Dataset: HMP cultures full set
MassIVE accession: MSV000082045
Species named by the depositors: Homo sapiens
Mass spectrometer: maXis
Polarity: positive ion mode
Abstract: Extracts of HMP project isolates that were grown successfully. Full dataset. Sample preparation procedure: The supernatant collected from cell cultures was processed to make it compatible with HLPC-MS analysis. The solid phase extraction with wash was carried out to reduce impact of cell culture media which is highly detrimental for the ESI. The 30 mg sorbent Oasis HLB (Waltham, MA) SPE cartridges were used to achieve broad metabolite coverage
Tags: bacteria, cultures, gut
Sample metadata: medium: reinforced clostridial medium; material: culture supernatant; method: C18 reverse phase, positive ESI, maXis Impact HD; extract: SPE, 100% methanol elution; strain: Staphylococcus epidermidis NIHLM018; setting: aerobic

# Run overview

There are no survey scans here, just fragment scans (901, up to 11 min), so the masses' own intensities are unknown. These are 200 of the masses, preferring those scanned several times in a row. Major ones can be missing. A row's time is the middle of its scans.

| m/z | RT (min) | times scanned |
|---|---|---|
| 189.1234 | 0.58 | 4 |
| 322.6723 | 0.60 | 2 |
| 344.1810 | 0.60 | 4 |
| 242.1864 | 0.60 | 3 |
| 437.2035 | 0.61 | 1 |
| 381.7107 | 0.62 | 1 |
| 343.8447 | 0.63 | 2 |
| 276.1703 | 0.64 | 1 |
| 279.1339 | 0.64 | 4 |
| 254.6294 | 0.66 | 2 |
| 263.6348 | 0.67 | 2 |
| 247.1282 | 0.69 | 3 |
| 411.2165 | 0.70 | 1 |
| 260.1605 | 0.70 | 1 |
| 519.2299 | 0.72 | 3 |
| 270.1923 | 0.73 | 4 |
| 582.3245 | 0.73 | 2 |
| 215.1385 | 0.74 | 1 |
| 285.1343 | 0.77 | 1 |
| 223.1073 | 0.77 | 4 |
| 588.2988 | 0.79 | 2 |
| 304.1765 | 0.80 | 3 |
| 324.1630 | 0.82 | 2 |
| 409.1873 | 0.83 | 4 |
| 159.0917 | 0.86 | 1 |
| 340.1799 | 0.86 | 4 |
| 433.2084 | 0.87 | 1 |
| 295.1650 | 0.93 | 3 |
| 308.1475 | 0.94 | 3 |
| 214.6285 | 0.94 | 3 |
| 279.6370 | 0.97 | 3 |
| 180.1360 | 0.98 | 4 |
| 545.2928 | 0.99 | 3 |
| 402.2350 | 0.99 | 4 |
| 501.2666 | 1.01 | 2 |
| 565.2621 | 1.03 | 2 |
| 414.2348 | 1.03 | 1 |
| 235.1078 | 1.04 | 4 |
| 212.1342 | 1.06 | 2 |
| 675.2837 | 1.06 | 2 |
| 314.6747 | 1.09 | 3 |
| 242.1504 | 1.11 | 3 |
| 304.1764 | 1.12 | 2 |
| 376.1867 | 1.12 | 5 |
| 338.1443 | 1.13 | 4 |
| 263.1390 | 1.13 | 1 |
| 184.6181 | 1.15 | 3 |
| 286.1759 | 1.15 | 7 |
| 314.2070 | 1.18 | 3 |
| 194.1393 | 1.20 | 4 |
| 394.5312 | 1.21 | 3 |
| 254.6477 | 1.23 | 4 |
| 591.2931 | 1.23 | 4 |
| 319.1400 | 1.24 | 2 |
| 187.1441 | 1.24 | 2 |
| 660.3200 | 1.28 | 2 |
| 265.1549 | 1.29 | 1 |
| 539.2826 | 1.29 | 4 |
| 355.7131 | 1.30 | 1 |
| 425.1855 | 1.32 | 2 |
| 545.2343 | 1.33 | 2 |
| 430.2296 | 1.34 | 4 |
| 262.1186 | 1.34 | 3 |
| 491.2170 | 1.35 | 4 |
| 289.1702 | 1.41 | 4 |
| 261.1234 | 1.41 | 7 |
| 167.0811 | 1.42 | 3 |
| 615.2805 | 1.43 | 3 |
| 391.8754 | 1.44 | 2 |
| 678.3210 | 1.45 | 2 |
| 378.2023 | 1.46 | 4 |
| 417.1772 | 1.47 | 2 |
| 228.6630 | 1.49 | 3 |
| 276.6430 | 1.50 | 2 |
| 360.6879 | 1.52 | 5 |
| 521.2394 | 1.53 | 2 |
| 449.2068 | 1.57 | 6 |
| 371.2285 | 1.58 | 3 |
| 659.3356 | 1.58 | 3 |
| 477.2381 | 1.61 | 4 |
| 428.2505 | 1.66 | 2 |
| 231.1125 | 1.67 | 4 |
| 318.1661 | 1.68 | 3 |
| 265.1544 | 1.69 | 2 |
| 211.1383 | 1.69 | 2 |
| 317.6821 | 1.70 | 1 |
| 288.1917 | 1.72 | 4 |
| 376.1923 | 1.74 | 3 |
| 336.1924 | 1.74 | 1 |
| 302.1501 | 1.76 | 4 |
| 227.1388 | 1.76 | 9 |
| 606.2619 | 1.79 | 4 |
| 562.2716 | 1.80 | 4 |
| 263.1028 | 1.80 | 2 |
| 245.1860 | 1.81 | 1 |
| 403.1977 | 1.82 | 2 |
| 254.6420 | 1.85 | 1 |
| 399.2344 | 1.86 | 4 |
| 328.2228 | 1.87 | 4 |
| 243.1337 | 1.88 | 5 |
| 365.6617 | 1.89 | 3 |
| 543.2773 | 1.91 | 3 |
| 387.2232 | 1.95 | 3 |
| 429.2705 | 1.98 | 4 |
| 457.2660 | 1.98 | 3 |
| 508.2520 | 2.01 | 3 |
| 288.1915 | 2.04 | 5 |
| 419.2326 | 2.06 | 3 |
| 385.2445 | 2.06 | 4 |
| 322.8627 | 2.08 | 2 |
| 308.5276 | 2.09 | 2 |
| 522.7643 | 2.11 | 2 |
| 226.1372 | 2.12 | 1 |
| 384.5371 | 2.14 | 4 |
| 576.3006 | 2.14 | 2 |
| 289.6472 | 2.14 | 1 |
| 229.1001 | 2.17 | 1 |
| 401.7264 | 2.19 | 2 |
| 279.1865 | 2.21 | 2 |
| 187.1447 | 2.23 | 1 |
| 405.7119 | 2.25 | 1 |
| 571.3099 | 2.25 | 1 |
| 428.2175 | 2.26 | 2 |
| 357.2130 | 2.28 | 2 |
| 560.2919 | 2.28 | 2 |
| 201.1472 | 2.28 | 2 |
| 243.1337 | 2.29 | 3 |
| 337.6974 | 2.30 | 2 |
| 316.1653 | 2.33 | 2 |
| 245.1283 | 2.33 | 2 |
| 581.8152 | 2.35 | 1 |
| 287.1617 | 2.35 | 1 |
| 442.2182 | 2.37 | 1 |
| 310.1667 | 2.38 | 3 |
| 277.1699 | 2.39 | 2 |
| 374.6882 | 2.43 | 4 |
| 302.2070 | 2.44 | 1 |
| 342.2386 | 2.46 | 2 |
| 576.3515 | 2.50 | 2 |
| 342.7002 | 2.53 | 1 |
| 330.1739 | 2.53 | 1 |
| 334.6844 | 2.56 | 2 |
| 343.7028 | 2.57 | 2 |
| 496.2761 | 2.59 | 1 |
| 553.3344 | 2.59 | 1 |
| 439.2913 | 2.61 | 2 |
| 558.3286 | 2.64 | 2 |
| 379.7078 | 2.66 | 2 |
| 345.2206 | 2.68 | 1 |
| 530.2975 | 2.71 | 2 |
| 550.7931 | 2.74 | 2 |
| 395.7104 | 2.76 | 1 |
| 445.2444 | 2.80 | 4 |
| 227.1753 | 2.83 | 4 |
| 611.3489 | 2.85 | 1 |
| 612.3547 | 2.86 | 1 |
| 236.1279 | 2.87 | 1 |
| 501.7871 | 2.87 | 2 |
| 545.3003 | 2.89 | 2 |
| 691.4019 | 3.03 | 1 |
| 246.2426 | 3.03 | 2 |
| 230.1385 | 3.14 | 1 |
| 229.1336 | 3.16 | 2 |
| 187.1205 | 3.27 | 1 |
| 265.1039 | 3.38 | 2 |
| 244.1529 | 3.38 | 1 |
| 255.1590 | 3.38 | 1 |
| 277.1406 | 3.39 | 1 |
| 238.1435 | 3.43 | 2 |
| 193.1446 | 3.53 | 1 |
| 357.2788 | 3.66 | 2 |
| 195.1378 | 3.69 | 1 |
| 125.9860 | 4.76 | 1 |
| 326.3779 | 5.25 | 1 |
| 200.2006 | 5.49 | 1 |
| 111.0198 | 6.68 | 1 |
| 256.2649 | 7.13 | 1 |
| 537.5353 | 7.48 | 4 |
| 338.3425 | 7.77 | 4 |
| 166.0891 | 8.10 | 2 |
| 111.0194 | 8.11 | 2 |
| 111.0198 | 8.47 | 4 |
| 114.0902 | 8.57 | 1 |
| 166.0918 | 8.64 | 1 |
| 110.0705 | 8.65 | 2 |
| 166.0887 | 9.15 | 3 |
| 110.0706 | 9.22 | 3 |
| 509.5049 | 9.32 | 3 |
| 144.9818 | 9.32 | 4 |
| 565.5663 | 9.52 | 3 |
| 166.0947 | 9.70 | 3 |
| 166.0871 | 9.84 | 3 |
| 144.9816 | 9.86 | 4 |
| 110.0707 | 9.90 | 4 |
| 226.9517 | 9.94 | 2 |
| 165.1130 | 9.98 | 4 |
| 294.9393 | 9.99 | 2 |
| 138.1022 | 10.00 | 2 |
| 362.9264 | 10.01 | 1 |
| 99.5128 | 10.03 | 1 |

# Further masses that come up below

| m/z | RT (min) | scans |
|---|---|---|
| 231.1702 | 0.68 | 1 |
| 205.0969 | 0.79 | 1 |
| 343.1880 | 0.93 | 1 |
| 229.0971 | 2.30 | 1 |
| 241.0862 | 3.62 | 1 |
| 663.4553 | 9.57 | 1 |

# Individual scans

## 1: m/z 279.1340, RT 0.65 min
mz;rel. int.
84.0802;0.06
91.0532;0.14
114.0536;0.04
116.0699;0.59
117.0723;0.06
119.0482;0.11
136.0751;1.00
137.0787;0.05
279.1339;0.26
Neutral formula C14H18N2O4 ([M+H]+); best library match tyrosyl-proline, SMILES NC(Cc1ccc(O)cc1)C(=O)N1CCCC1C(=O)O. A positional isomer or stereoisomer could give the same spectrum.
Peak formulas, by exact mass: m/z 84.0802 C5H10N+ | m/z 91.0532 C7H7+ benzyl/tropylium | m/z 114.0536 C5H8NO2+ from *N1CCCC1C(=O)O | m/z 116.0699 C5H10NO2+ from *N1CCCC1C(=O)O | m/z 119.0482 C8H7O+ | m/z 136.0751 C8H10NO+ tyrosine immonium | m/z 279.1339 C14H19N2O4+ precursor

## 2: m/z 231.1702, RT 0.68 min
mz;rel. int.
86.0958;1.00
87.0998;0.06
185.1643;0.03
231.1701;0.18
[M+H]+ of C11H22N2O3; a weak lead is H-Ile-Val-OH, CCC(C)C(N)C(=O)NC(C(=O)O)C(C)C or something close to it. Likely class: Carboxylic acids and derivatives.
Peak formulas, by exact mass: m/z 86.0958 C5H12N+ | m/z 231.1701 C11H23N2O3+ precursor

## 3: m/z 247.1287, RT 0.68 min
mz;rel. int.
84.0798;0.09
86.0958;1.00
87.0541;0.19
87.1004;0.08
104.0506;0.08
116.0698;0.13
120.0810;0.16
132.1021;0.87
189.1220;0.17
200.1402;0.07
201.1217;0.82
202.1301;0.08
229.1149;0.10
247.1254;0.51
[M+H]+ of C10H18N2O5. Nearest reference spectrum aspartylleucine, CC(C)CC(NC(=O)C(N)CC(=O)O)C(=O)O; the fit is partial, so an isomer is as likely.
Peak formulas, by exact mass: m/z 84.0798 C5H10N+ | m/z 86.0958 C5H12N+ | m/z 87.0541 C3H7N2O+ | m/z 116.0698 C5H10NO2+ | m/z 132.1021 C6H14NO2+ | m/z 189.1220 C8H17N2O3+ (loss of C2H2O2) | m/z 201.1217 C9H17N2O3+ (loss of CH2O2) | m/z 247.1254 C10H19N2O5+ precursor

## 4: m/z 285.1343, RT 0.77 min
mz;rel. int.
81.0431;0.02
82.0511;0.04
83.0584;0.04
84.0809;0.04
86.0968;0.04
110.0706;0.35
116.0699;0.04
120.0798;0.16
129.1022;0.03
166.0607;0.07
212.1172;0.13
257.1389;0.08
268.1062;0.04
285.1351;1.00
[M+H]+ of C15H16N4O2; a weak lead is CYCLO(-HIS-PHE), O=C1NC(Cc2cnc[nH]2)C(=O)NC1Cc1ccccc1 or something close to it. Likely class: Carboxylic acids and derivatives.
Peak formulas, by exact mass: m/z 84.0809 C5H10N+ | m/z 86.0968 C5H12N+ | m/z 110.0706 C5H8N3+ | m/z 116.0699 C5H10NO2+ | m/z 166.0607 C7H8N3O2+ | m/z 212.1172 C13H14N3+ (loss of C2H3NO2) | m/z 257.1389 C14H17N4O+ (loss of CO) | m/z 268.1062 C15H14N3O2+ (loss of NH3) | m/z 285.1351 C15H17N4O2+ precursor

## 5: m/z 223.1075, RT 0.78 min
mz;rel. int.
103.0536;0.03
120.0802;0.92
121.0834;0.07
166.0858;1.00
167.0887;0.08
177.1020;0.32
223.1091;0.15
[M+H]+ of Glycyl-L-phenylalanine (C11H14N2O3); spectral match. NCC(=O)NC(Cc1ccccc1)C(=O)O.
Peak formulas, by exact mass: m/z 103.0536 C8H7+ | m/z 166.0858 C9H12NO2+ from *NC(Cc1ccccc1)C(=O)O | m/z 177.1020 C10H13N2O+ (loss of CH2O2) | m/z 223.1091 C11H15N2O3+ precursor

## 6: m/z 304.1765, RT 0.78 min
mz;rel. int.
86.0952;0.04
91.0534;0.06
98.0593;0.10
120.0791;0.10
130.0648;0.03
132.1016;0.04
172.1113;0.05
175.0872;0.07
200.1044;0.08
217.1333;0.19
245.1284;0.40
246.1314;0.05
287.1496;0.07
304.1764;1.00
Likely N=C(N)NCCCC1NC(=O)C(Cc2ccccc2)NC1=O or a close isomer (C15H21N5O2, [M+H]+). Likely class: Carboxylic acids and derivatives.
Peak formulas, by exact mass: m/z 86.0952 C5H12N+ | m/z 91.0534 C7H7+ | m/z 98.0593 C5H8NO+ | m/z 130.0648 C9H8N+ | m/z 132.1016 C6H14NO2+ | m/z 172.1113 C12H14N+ | m/z 200.1044 C11H12N4+• | m/z 217.1333 C13H17N2O+ (loss of C2H5N3O) | m/z 245.1284 C14H17N2O2+ (loss of CH5N3) | m/z 287.1496 C15H19N4O2+ (loss of NH3) | m/z 304.1764 C15H22N5O2+ precursor

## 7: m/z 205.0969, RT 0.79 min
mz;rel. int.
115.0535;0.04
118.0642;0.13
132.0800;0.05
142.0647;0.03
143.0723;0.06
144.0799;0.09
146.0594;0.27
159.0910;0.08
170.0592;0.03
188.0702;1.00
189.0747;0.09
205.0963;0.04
[M+H]+, C11H12N2O2, NC(Cc1c[nH]c2ccccc12)C(=O)O, Tryptophan [level 2] Ambiguous: O=C(O)CNCc1c[nH]c2ccccc12 fits too.
Peak formulas, by exact mass: m/z 115.0535 C9H7+ (loss of C2H6N2O2) | m/z 118.0642 C8H8N+ (loss of C3H5NO2) | m/z 132.0800 C9H10N+ (loss of C2H3NO2) | m/z 142.0647 C10H8N+ (loss of CH5NO2) | m/z 144.0799 C10H10N+ (loss of CH3NO2) | m/z 146.0594 C9H8NO+ (loss of C2H5NO) | m/z 159.0910 C10H11N2+ (loss of CH2O2) | m/z 170.0592 C11H8NO+ (loss of H2O + NH3) | m/z 188.0702 C11H10NO2+ (loss of NH3) | m/z 205.0963 C11H13N2O2+ precursor

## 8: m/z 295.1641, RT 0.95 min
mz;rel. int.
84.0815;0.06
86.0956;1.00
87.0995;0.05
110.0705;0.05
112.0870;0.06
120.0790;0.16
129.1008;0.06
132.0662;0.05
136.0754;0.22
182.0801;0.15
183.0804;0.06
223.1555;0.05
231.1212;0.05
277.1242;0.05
[M+H]+ of C15H22N2O4; a weak lead is H-Leu-Tyr-OH, CC(C)CC(N)C(=O)NC(Cc1ccc(O)cc1)C(=O)O or something close to it. Likely class: Carboxylic acids and derivatives.
Peak formulas, by exact mass: m/z 84.0815 C5H10N+ | m/z 86.0956 C5H12N+ | m/z 132.0662 C5H10NO3+ | m/z 136.0754 C8H10NO+ | m/z 182.0801 C9H12NO3+ | m/z 183.0804 C13H11O+

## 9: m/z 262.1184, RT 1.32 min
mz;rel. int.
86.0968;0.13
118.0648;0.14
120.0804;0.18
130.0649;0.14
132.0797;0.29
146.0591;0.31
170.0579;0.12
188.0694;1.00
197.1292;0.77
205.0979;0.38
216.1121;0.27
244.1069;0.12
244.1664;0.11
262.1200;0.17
[M+H]+ of C13H15N3O3; a weak lead is Glycyl-tryptophan, NCC(=O)NC(Cc1c[nH]c2ccccc12)C(=O)O or something close to it. Likely class: Carboxylic acids and derivatives.
Peak formulas, by exact mass: m/z 86.0968 C5H12N+ | m/z 118.0648 C8H8N+ | m/z 130.0649 C9H8N+ | m/z 132.0797 C9H10N+ | m/z 146.0591 C9H8NO+ | m/z 188.0694 C11H10NO2+ (loss of C2H6N2O) | m/z 216.1121 C12H14N3O+ (loss of CH2O2) | m/z 244.1069 C13H14N3O2+ (loss of H2O) | m/z 262.1200 C13H16N3O3+ precursor

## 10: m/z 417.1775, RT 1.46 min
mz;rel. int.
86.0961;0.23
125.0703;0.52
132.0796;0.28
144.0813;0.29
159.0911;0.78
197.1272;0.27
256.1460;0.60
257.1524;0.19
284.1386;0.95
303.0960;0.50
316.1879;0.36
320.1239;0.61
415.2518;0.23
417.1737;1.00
Likely O=C(O)CC(NC(=O)C(Cc1c[nH]c2ccccc12)NC(=O)C1CCCN1)C(=O)O or a close isomer (C20H24N4O6, [M+H]+).
Peak formulas, by exact mass: m/z 86.0961 C5H12N+ | m/z 125.0703 C6H9N2O+ | m/z 132.0796 C9H10N+ | m/z 144.0813 C10H10N+ | m/z 159.0911 C10H11N2+ | m/z 197.1272 C10H17N2O2+ | m/z 256.1460 C17H20O2+• | m/z 257.1524 C17H21O2+ | m/z 284.1386 C16H18N3O2+ | m/z 303.0960 C15H15N2O5+ | m/z 316.1879 C17H24N4O2+• | m/z 320.1239 C15H18N3O5+ (loss of C5H7NO) | m/z 417.1737 C20H25N4O6+ precursor

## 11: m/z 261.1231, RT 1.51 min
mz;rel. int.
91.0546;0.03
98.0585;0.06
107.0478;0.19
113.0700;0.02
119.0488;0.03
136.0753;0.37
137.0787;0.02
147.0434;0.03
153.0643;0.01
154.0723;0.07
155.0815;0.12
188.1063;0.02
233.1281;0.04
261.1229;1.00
Tentative: cyclo(tyrosyl-prolyl) (C14H16N2O3, [M+H]+), O=C1C(Cc2ccc(O)cc2)N=C(O)C2CCCN12, or a close isomer. Belongs to Organic acids and derivatives > Carboxylic acids and derivatives.
Peak formulas, by exact mass: m/z 91.0546 C7H7+ | m/z 98.0585 C5H8NO+ | m/z 107.0478 C7H7O+ | m/z 113.0700 C5H9N2O+ | m/z 119.0488 C8H7O+ | m/z 136.0753 C8H10NO+ | m/z 147.0434 C9H7O2+ | m/z 153.0643 C7H9N2O2+ | m/z 154.0723 C7H10N2O2+• | m/z 155.0815 C7H11N2O2+ | m/z 188.1063 C12H14NO+ (loss of C2H3NO2) | m/z 233.1281 C13H17N2O2+ (loss of CO) | m/z 261.1229 C14H17N2O3+ precursor

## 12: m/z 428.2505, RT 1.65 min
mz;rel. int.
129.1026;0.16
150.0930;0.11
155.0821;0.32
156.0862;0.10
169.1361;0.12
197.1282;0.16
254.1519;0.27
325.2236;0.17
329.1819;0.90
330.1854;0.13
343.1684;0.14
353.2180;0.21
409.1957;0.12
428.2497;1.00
Likely CC(C)C(N)C(=O)N1CCCC1C(=O)NCC(=O)NC(C(=O)NCC(=O)O)C(C)C or a close isomer (C19H33N5O6, [M+H]+). Likely class: Polypeptides.
Peak formulas, by exact mass: m/z 197.1282 C10H17N2O2+ | m/z 254.1519 C17H20NO+ | m/z 353.2180 C17H29N4O4+ (loss of C2H5NO2)

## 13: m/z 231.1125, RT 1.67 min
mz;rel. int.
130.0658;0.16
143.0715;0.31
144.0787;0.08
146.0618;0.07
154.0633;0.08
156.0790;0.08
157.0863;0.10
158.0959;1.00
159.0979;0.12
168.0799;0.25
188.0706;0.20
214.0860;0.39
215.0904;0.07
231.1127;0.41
Putatively Tetrahydroharman-3-carboxylic acid (C13H14N2O2, [M+H]+): CC1NC(C(=O)O)Cc2c1[nH]c1ccccc21. (Alkaloids and derivatives > Harmala alkaloids).
Peak formulas, by exact mass: m/z 143.0715 C10H9N+• | m/z 154.0633 C11H8N+ (loss of C2H7NO2) | m/z 156.0790 C11H10N+ (loss of C2H5NO2) | m/z 158.0959 C11H12N+ (loss of C2H3NO2) | m/z 168.0799 C12H10N+ (loss of CH5NO2) | m/z 188.0706 C11H10NO2+ (loss of C2H5N) | m/z 214.0860 C13H12NO2+ (loss of NH3) | m/z 231.1127 C13H15N2O2+ precursor

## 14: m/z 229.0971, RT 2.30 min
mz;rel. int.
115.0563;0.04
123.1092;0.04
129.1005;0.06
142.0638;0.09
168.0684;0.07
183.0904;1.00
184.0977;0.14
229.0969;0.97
[M+H]+ of C13H12N2O2, probably CC1=NC(C(=O)O)Cc2c1[nH]c1ccccc21.
Peak formulas, by exact mass: m/z 142.0638 C10H8N+ (loss of C3H5NO2) | m/z 183.0904 C12H11N2+ (loss of CH2O2) | m/z 184.0977 C12H12N2+• | m/z 229.0969 C13H13N2O2+ precursor
Ranked candidates for C13H12N2O2 [M+H]+: CC1=NC(C(=O)O)Cc2c1[nH]c1ccccc21, p=70% | something else, p=30%

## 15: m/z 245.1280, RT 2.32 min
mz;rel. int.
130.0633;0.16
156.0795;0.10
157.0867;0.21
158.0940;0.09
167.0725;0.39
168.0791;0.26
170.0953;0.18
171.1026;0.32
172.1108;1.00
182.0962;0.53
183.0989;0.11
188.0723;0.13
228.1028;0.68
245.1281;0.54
[M+H]+ of C14H16N2O2; a weak lead is CC1(C)NC(C(=O)O)Cc2c1[nH]c1ccccc21 or something close to it.
Peak formulas, by exact mass: m/z 130.0633 C9H8N+ | m/z 156.0795 C11H10N+ (loss of C3H7NO2) | m/z 157.0867 C11H11N+• | m/z 167.0725 C12H9N+• | m/z 168.0791 C12H10N+ (loss of C2H7NO2) | m/z 170.0953 C12H12N+ (loss of C2H5NO2) | m/z 171.1026 C12H13N+• | m/z 172.1108 C12H14N+ (loss of C2H3NO2) | m/z 182.0962 C13H12N+ (loss of CH5NO2) | m/z 245.1281 C14H17N2O2+ precursor
Ranked candidates for C14H16N2O2 [M+H]+: CC1(C)NC(C(=O)O)Cc2c1[nH]c1ccccc21, p=36% | CCC1NC(C(=O)O)Cc2c1[nH]c1ccccc21, p=18% | something else, p=46%

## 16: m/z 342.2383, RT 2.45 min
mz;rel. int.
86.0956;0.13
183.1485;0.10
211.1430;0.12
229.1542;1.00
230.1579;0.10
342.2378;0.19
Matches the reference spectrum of diprotin A. Formula C17H31N3O4, ion [M+H]+, structure CCC(C)C(N)C(=O)N1CCCC1C(=O)NC(C(=O)O)C(C)CC. Stereochemistry is not determined.
Peak formulas, by exact mass: m/z 86.0956 C5H12N+ | m/z 183.1485 C10H19N2O+ | m/z 211.1430 C11H19N2O2+ | m/z 229.1542 C11H21N2O3+ | m/z 342.2378 C17H32N3O4+ precursor

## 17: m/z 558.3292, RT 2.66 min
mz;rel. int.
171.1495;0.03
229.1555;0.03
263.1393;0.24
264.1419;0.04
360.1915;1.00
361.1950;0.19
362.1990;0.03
Likely CC(C)C(N)C(=O)NC(C(=O)N1CCCC1C(=O)N1CCCC1C(=O)NC(Cc1ccccc1)C(=O)O)C(C)C or a close isomer (C29H43N5O6, [M+H]+). Likely class: Polypeptides.
Peak formulas, by exact mass: m/z 263.1393 C14H19N2O3+ | m/z 360.1915 C19H26N3O4+

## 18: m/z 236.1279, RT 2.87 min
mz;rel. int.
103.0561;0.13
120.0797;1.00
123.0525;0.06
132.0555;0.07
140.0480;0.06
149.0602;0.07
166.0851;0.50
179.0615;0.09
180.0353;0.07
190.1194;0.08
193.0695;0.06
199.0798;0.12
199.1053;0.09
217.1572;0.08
Phe-C4:0, CCCC(=O)NC(Cc1ccccc1)C(=O)O or a close isomer (C13H17NO3, [M+H]+). Likely class: Carboxylic acids and derivatives. A better scan would help confirm this.
Peak formulas, by exact mass: m/z 140.0480 C10H6N+ | m/z 149.0602 C9H9O2+ (loss of C4H9NO) | m/z 166.0851 C9H12NO2+ (loss of C4H6O)
Ranked candidates for C13H17NO3 [M+H]+: Phe-C4:0, CCCC(=O)NC(Cc1ccccc1)C(=O)O, p=20% | 2-(2-methylpropanoylamino)-3-phenylpropanoic acid, CC(C)C(=O)NC(Cc1ccccc1)C(=O)O, p=7% | something else, p=73%

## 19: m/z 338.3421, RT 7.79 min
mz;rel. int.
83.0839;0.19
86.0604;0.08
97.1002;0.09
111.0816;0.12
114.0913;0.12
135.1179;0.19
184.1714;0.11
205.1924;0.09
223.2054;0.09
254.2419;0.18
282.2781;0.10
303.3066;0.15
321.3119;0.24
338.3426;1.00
Probably FA 22:1 amide, C22H43NO, as [M+H]+.

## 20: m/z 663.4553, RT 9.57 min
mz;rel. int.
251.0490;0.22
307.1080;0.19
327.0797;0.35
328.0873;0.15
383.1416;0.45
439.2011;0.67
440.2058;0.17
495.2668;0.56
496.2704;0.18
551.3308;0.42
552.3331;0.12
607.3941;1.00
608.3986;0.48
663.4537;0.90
[M+H]+ of C42H63O4P, probably Tris(2,4-di-tert-butylphenyl)phosphate, CC(C)(C)c1ccc(OP(=O)(Oc2ccc(C(C)(C)C)cc2C(C)(C)C)Oc2ccc(C(C)(C)C)cc2C(C)(C)C)c(C(C)(C)C)c1.
Peak formulas, by exact mass: m/z 383.1416 C22H24O4P+ | m/z 439.2011 C26H32O4P+ | m/z 495.2668 C30H40O4P+ | m/z 663.4537 C42H64O4P+ precursor
Ranked candidates for C42H63O4P [M+H]+: Tris(2,4-di-tert-butylphenyl)phosphate, CC(C)(C)c1ccc(OP(=O)(Oc2ccc(C(C)(C)C)cc2C(C)(C)C)Oc2ccc(C(C)(C)C)cc2C(C)(C)C)c(C(C)(C)C)c1, p=79% | something else, p=21%

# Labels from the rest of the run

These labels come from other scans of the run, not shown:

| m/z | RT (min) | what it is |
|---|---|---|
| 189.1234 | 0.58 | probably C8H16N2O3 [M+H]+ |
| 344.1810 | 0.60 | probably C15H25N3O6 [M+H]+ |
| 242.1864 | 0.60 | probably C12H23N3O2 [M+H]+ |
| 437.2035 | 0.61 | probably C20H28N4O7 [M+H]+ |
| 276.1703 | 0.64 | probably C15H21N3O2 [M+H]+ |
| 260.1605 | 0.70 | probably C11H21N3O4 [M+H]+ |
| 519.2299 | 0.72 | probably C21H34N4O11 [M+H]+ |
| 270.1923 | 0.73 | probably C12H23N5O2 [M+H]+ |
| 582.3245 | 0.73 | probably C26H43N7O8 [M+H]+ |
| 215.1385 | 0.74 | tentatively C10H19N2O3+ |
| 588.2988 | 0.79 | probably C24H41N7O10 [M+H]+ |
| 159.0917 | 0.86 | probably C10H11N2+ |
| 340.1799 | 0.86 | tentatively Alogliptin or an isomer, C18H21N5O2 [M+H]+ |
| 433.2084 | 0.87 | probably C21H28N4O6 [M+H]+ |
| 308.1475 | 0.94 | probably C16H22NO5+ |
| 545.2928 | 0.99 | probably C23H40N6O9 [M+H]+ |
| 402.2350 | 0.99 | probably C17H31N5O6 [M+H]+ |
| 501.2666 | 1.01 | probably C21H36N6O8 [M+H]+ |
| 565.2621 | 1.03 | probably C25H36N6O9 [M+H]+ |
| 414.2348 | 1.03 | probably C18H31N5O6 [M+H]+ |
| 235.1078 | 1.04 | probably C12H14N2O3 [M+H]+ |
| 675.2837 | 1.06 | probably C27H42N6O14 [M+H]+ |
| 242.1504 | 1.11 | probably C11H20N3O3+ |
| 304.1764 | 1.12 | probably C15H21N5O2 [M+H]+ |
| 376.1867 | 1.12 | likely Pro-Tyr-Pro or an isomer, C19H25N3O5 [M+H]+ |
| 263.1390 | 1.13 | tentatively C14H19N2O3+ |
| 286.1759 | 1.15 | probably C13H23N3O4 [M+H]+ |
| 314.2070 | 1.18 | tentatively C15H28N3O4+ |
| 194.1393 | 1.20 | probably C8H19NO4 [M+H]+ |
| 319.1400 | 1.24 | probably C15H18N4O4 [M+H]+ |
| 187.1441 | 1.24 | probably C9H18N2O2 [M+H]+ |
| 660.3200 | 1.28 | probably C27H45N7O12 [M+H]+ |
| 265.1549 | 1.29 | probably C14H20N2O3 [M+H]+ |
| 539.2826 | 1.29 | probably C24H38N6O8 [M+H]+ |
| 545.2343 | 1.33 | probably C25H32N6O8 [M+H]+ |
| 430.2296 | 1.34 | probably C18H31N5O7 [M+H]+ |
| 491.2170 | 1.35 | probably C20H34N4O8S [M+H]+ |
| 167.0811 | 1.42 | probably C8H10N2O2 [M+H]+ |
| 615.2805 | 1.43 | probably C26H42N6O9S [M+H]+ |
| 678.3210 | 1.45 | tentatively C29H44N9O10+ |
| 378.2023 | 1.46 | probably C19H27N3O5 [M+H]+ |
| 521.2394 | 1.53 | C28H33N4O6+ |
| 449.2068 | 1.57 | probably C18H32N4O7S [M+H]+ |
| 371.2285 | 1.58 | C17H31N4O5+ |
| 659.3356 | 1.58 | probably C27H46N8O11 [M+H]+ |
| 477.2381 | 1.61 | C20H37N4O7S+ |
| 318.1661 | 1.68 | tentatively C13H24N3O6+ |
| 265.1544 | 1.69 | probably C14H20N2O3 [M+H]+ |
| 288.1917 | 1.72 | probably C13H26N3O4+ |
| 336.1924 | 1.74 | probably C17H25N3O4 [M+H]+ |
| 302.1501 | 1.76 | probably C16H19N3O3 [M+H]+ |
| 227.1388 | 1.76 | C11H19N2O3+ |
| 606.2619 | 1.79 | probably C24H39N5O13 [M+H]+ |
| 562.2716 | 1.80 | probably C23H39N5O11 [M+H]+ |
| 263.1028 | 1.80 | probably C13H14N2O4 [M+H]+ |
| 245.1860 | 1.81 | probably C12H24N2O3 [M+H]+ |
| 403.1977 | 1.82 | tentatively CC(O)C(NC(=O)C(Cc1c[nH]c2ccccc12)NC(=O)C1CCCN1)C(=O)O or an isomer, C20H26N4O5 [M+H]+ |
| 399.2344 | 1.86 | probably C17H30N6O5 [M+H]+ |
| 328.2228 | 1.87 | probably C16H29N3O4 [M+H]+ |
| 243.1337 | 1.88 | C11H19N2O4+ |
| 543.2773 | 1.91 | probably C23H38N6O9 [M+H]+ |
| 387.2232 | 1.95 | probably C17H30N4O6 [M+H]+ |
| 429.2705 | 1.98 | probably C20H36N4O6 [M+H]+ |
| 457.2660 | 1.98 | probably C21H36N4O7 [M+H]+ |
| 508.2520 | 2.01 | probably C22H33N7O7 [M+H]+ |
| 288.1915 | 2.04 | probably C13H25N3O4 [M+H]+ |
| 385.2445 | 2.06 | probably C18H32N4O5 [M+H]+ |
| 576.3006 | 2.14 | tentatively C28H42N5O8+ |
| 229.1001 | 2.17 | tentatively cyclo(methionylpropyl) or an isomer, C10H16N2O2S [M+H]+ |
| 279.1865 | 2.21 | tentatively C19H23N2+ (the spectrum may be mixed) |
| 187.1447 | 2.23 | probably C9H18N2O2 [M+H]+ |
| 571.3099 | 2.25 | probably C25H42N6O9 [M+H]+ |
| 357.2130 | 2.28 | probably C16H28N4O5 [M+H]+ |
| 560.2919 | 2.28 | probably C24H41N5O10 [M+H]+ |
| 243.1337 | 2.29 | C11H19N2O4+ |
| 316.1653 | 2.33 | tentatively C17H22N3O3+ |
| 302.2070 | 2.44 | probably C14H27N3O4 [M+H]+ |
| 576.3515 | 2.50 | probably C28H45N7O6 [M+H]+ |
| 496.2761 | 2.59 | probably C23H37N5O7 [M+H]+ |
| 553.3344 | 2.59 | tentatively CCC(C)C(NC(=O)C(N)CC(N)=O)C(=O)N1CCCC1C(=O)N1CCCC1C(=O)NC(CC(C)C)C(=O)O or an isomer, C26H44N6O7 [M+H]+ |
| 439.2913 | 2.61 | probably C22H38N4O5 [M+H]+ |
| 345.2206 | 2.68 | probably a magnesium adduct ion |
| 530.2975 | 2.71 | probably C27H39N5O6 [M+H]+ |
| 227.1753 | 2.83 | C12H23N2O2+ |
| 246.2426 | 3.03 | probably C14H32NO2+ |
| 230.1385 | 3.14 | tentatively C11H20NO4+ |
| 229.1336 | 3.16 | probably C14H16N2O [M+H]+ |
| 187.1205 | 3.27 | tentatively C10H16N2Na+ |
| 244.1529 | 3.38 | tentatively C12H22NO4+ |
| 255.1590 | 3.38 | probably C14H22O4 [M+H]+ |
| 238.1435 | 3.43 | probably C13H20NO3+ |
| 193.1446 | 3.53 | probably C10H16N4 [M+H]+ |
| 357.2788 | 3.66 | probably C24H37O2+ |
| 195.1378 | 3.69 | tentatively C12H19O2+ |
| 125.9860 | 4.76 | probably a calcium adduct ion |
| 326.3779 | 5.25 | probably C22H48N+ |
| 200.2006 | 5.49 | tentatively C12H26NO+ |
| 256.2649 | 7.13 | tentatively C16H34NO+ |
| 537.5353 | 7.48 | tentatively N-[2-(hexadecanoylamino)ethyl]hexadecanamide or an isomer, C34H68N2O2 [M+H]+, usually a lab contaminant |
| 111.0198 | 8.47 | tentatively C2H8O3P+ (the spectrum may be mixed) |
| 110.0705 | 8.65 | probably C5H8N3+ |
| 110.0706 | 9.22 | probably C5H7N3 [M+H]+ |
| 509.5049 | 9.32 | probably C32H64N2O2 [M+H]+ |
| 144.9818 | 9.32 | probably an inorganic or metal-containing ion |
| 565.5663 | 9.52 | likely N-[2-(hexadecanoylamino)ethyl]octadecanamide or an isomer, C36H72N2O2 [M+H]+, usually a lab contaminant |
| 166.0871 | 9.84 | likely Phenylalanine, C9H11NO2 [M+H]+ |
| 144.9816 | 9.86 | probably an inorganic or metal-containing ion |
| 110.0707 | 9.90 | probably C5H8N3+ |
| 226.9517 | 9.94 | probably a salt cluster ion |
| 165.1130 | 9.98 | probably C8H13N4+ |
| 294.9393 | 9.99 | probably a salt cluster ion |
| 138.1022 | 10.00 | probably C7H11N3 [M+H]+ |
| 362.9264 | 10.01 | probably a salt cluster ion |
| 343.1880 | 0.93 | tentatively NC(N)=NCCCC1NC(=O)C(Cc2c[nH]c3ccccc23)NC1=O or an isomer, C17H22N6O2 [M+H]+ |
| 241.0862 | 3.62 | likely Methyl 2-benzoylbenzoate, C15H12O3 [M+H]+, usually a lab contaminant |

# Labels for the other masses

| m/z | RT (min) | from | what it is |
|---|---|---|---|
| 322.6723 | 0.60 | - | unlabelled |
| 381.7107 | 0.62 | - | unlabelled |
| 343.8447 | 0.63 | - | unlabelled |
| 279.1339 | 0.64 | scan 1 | putatively tyrosyl-proline, C14H18N2O4 [M+H]+ |
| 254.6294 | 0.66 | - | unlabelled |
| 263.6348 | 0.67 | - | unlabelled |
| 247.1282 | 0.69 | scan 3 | tentatively aspartylleucine or an isomer, C10H18N2O5 [M+H]+ |
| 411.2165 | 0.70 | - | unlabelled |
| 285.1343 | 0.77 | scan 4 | tentatively CYCLO(-HIS-PHE) or an isomer, C15H16N4O2 [M+H]+ |
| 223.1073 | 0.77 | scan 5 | putatively Glycyl-L-phenylalanine, C11H14N2O3 [M+H]+ |
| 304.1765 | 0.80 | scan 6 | likely N=C(N)NCCCC1NC(=O)C(Cc2ccccc2)NC1=O or an isomer, C15H21N5O2 [M+H]+ |
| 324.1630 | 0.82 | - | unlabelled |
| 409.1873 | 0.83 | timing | probably [2M+H]+ of the molecule that gives 205.0969 (putatively Tryptophan or an isomer) |
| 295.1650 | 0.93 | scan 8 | tentatively H-Leu-Tyr-OH or an isomer, C15H22N2O4 [M+H]+ |
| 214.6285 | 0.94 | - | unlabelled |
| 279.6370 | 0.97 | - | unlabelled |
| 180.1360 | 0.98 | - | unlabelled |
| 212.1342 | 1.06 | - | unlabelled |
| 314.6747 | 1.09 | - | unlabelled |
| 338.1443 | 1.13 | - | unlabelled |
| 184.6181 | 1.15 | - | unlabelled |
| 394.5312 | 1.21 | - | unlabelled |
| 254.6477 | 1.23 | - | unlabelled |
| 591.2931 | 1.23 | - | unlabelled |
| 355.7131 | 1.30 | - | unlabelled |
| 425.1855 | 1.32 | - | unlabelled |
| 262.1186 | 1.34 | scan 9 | tentatively Glycyl-tryptophan or an isomer, C13H15N3O3 [M+H]+ |
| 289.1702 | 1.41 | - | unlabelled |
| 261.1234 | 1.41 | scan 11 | tentatively cyclo(tyrosyl-prolyl) or an isomer, C14H16N2O3 [M+H]+ |
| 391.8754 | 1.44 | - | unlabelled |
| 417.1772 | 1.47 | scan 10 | likely O=C(O)CC(NC(=O)C(Cc1c[nH]c2ccccc12)NC(=O)C1CCCN1)C(=O)O or an isomer, C20H24N4O6 [M+H]+ |
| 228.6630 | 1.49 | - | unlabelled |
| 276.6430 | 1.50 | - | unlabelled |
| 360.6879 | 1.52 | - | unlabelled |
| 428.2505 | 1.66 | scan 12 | likely CC(C)C(N)C(=O)N1CCCC1C(=O)NCC(=O)NC(C(=O)NCC(=O)O)C(C)C or an isomer, C19H33N5O6 [M+H]+ |
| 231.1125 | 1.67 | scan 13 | putatively Tetrahydroharman-3-carboxylic acid, C13H14N2O2 [M+H]+ |
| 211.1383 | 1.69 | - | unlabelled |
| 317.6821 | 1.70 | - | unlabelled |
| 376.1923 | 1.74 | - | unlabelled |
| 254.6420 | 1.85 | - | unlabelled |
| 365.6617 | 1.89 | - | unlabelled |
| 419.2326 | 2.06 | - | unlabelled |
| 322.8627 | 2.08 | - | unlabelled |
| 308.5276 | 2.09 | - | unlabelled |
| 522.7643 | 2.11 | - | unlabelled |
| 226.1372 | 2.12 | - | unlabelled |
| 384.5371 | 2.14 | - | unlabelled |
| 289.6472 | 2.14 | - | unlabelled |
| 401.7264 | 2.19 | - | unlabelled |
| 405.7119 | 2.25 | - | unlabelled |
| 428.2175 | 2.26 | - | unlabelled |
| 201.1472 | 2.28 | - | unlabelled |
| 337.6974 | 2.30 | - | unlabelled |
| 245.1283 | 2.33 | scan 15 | tentatively CC1(C)NC(C(=O)O)Cc2c1[nH]c1ccccc21 or an isomer, C14H16N2O2 [M+H]+ |
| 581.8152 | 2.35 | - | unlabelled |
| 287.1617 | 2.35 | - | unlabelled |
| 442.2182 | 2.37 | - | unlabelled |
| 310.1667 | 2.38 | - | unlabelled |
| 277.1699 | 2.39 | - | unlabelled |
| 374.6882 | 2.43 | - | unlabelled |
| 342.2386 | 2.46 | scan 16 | putatively diprotin A or an isomer, C17H31N3O4 [M+H]+ |
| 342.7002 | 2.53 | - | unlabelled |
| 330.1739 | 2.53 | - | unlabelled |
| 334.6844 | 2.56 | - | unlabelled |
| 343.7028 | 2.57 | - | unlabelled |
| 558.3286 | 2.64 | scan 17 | likely CC(C)C(N)C(=O)NC(C(=O)N1CCCC1C(=O)N1CCCC1C(=O)NC(Cc1ccccc1)C(=O)O)C(C)C or an isomer, C29H43N5O6 [M+H]+ |
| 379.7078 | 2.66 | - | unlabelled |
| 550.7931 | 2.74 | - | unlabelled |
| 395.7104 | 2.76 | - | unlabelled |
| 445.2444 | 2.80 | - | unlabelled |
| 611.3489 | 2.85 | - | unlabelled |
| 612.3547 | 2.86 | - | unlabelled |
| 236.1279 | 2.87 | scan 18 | likely Phe-C4:0 or an isomer, C13H17NO3 [M+H]+ |
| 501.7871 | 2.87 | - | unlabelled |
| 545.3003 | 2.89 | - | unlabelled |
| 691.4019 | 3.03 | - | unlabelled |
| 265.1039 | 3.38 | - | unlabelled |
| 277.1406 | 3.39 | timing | probably [M+Na]+ of the molecule that gives 255.1590 (C14H22O4) |
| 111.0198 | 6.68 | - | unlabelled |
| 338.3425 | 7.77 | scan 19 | likely FA 22:1 amide, C22H43NO [M+H]+, usually a lab contaminant |
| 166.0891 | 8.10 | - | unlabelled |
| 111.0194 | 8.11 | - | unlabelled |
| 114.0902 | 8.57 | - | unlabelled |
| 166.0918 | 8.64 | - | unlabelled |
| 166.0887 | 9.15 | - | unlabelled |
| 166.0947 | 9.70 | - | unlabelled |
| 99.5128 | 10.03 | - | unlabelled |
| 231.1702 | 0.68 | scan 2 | tentatively H-Ile-Val-OH or an isomer, C11H22N2O3 [M+H]+ |
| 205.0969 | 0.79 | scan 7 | putatively Tryptophan or an isomer, C11H12N2O2 [M+H]+ |
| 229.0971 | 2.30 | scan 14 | likely CC1=NC(C(=O)O)Cc2c1[nH]c1ccccc21, C13H12N2O2 [M+H]+ |
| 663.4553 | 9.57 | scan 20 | likely Tris(2,4-di-tert-butylphenyl)phosphate, C42H63O4P [M+H]+, usually a lab contaminant |

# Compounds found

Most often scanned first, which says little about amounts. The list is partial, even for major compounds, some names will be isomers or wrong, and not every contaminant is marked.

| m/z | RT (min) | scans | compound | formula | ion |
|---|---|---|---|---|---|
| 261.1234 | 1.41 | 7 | tentatively cyclo(tyrosyl-prolyl) or an isomer | C14H16N2O3 | [M+H]+ |
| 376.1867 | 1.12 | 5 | likely Pro-Tyr-Pro or an isomer | C19H25N3O5 | [M+H]+ |
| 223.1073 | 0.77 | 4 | putatively Glycyl-L-phenylalanine | C11H14N2O3 | [M+H]+ |
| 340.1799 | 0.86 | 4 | tentatively Alogliptin or an isomer | C18H21N5O2 | [M+H]+ |
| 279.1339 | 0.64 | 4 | putatively tyrosyl-proline | C14H18N2O4 | [M+H]+ |
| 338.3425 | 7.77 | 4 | likely FA 22:1 amide, usually a lab contaminant | C22H43NO | [M+H]+ |
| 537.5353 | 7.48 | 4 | tentatively N-[2-(hexadecanoylamino)ethyl]hexadecanamide or an isomer, usually a lab contaminant | C34H68N2O2 | [M+H]+ |
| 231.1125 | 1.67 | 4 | putatively Tetrahydroharman-3-carboxylic acid | C13H14N2O2 | [M+H]+ |
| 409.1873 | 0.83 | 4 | putatively Tryptophan or an isomer | C11H12N2O2 | probably [2M+H]+ |
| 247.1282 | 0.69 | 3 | tentatively aspartylleucine or an isomer | C10H18N2O5 | [M+H]+ |
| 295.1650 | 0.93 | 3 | tentatively H-Leu-Tyr-OH or an isomer | C15H22N2O4 | [M+H]+ |
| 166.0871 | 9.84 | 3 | likely Phenylalanine | C9H11NO2 | [M+H]+ |
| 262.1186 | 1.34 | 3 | tentatively Glycyl-tryptophan or an isomer | C13H15N3O3 | [M+H]+ |
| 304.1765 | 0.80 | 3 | likely N=C(N)NCCCC1NC(=O)C(Cc2ccccc2)NC1=O or an isomer | C15H21N5O2 | [M+H]+ |
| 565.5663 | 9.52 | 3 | likely N-[2-(hexadecanoylamino)ethyl]octadecanamide or an isomer, usually a lab contaminant | C36H72N2O2 | [M+H]+ |
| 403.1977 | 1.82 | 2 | tentatively CC(O)C(NC(=O)C(Cc1c[nH]c2ccccc12)NC(=O)C1CCCN1)C(=O)O or an isomer | C20H26N4O5 | [M+H]+ |
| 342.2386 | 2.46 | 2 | putatively diprotin A or an isomer | C17H31N3O4 | [M+H]+ |
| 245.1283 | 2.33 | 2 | tentatively CC1(C)NC(C(=O)O)Cc2c1[nH]c1ccccc21 or an isomer | C14H16N2O2 | [M+H]+ |
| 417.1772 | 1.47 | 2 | likely O=C(O)CC(NC(=O)C(Cc1c[nH]c2ccccc12)NC(=O)C1CCCN1)C(=O)O or an isomer | C20H24N4O6 | [M+H]+ |
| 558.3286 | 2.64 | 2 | likely CC(C)C(N)C(=O)NC(C(=O)N1CCCC1C(=O)N1CCCC1C(=O)NC(Cc1ccccc1)C(=O)O)C(C)C or an isomer | C29H43N5O6 | [M+H]+ |
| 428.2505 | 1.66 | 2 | likely CC(C)C(N)C(=O)N1CCCC1C(=O)NCC(=O)NC(C(=O)NCC(=O)O)C(C)C or an isomer | C19H33N5O6 | [M+H]+ |
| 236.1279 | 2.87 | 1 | likely Phe-C4:0 or an isomer | C13H17NO3 | [M+H]+ |
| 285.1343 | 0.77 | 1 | tentatively CYCLO(-HIS-PHE) or an isomer | C15H16N4O2 | [M+H]+ |
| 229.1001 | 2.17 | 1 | tentatively cyclo(methionylpropyl) or an isomer | C10H16N2O2S | [M+H]+ |
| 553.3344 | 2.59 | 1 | tentatively CCC(C)C(NC(=O)C(N)CC(N)=O)C(=O)N1CCCC1C(=O)N1CCCC1C(=O)NC(CC(C)C)C(=O)O or an isomer | C26H44N6O7 | [M+H]+ |
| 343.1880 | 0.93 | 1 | tentatively NC(N)=NCCCC1NC(=O)C(Cc2c[nH]c3ccccc23)NC1=O or an isomer | C17H22N6O2 | [M+H]+ |
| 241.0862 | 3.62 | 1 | likely Methyl 2-benzoylbenzoate, usually a lab contaminant | C15H12O3 | [M+H]+ |
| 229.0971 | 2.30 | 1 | likely CC1=NC(C(=O)O)Cc2c1[nH]c1ccccc21 | C13H12N2O2 | [M+H]+ |
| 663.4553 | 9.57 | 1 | likely Tris(2,4-di-tert-butylphenyl)phosphate, usually a lab contaminant | C42H63O4P | [M+H]+ |
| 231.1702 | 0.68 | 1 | tentatively H-Ile-Val-OH or an isomer | C11H22N2O3 | [M+H]+ |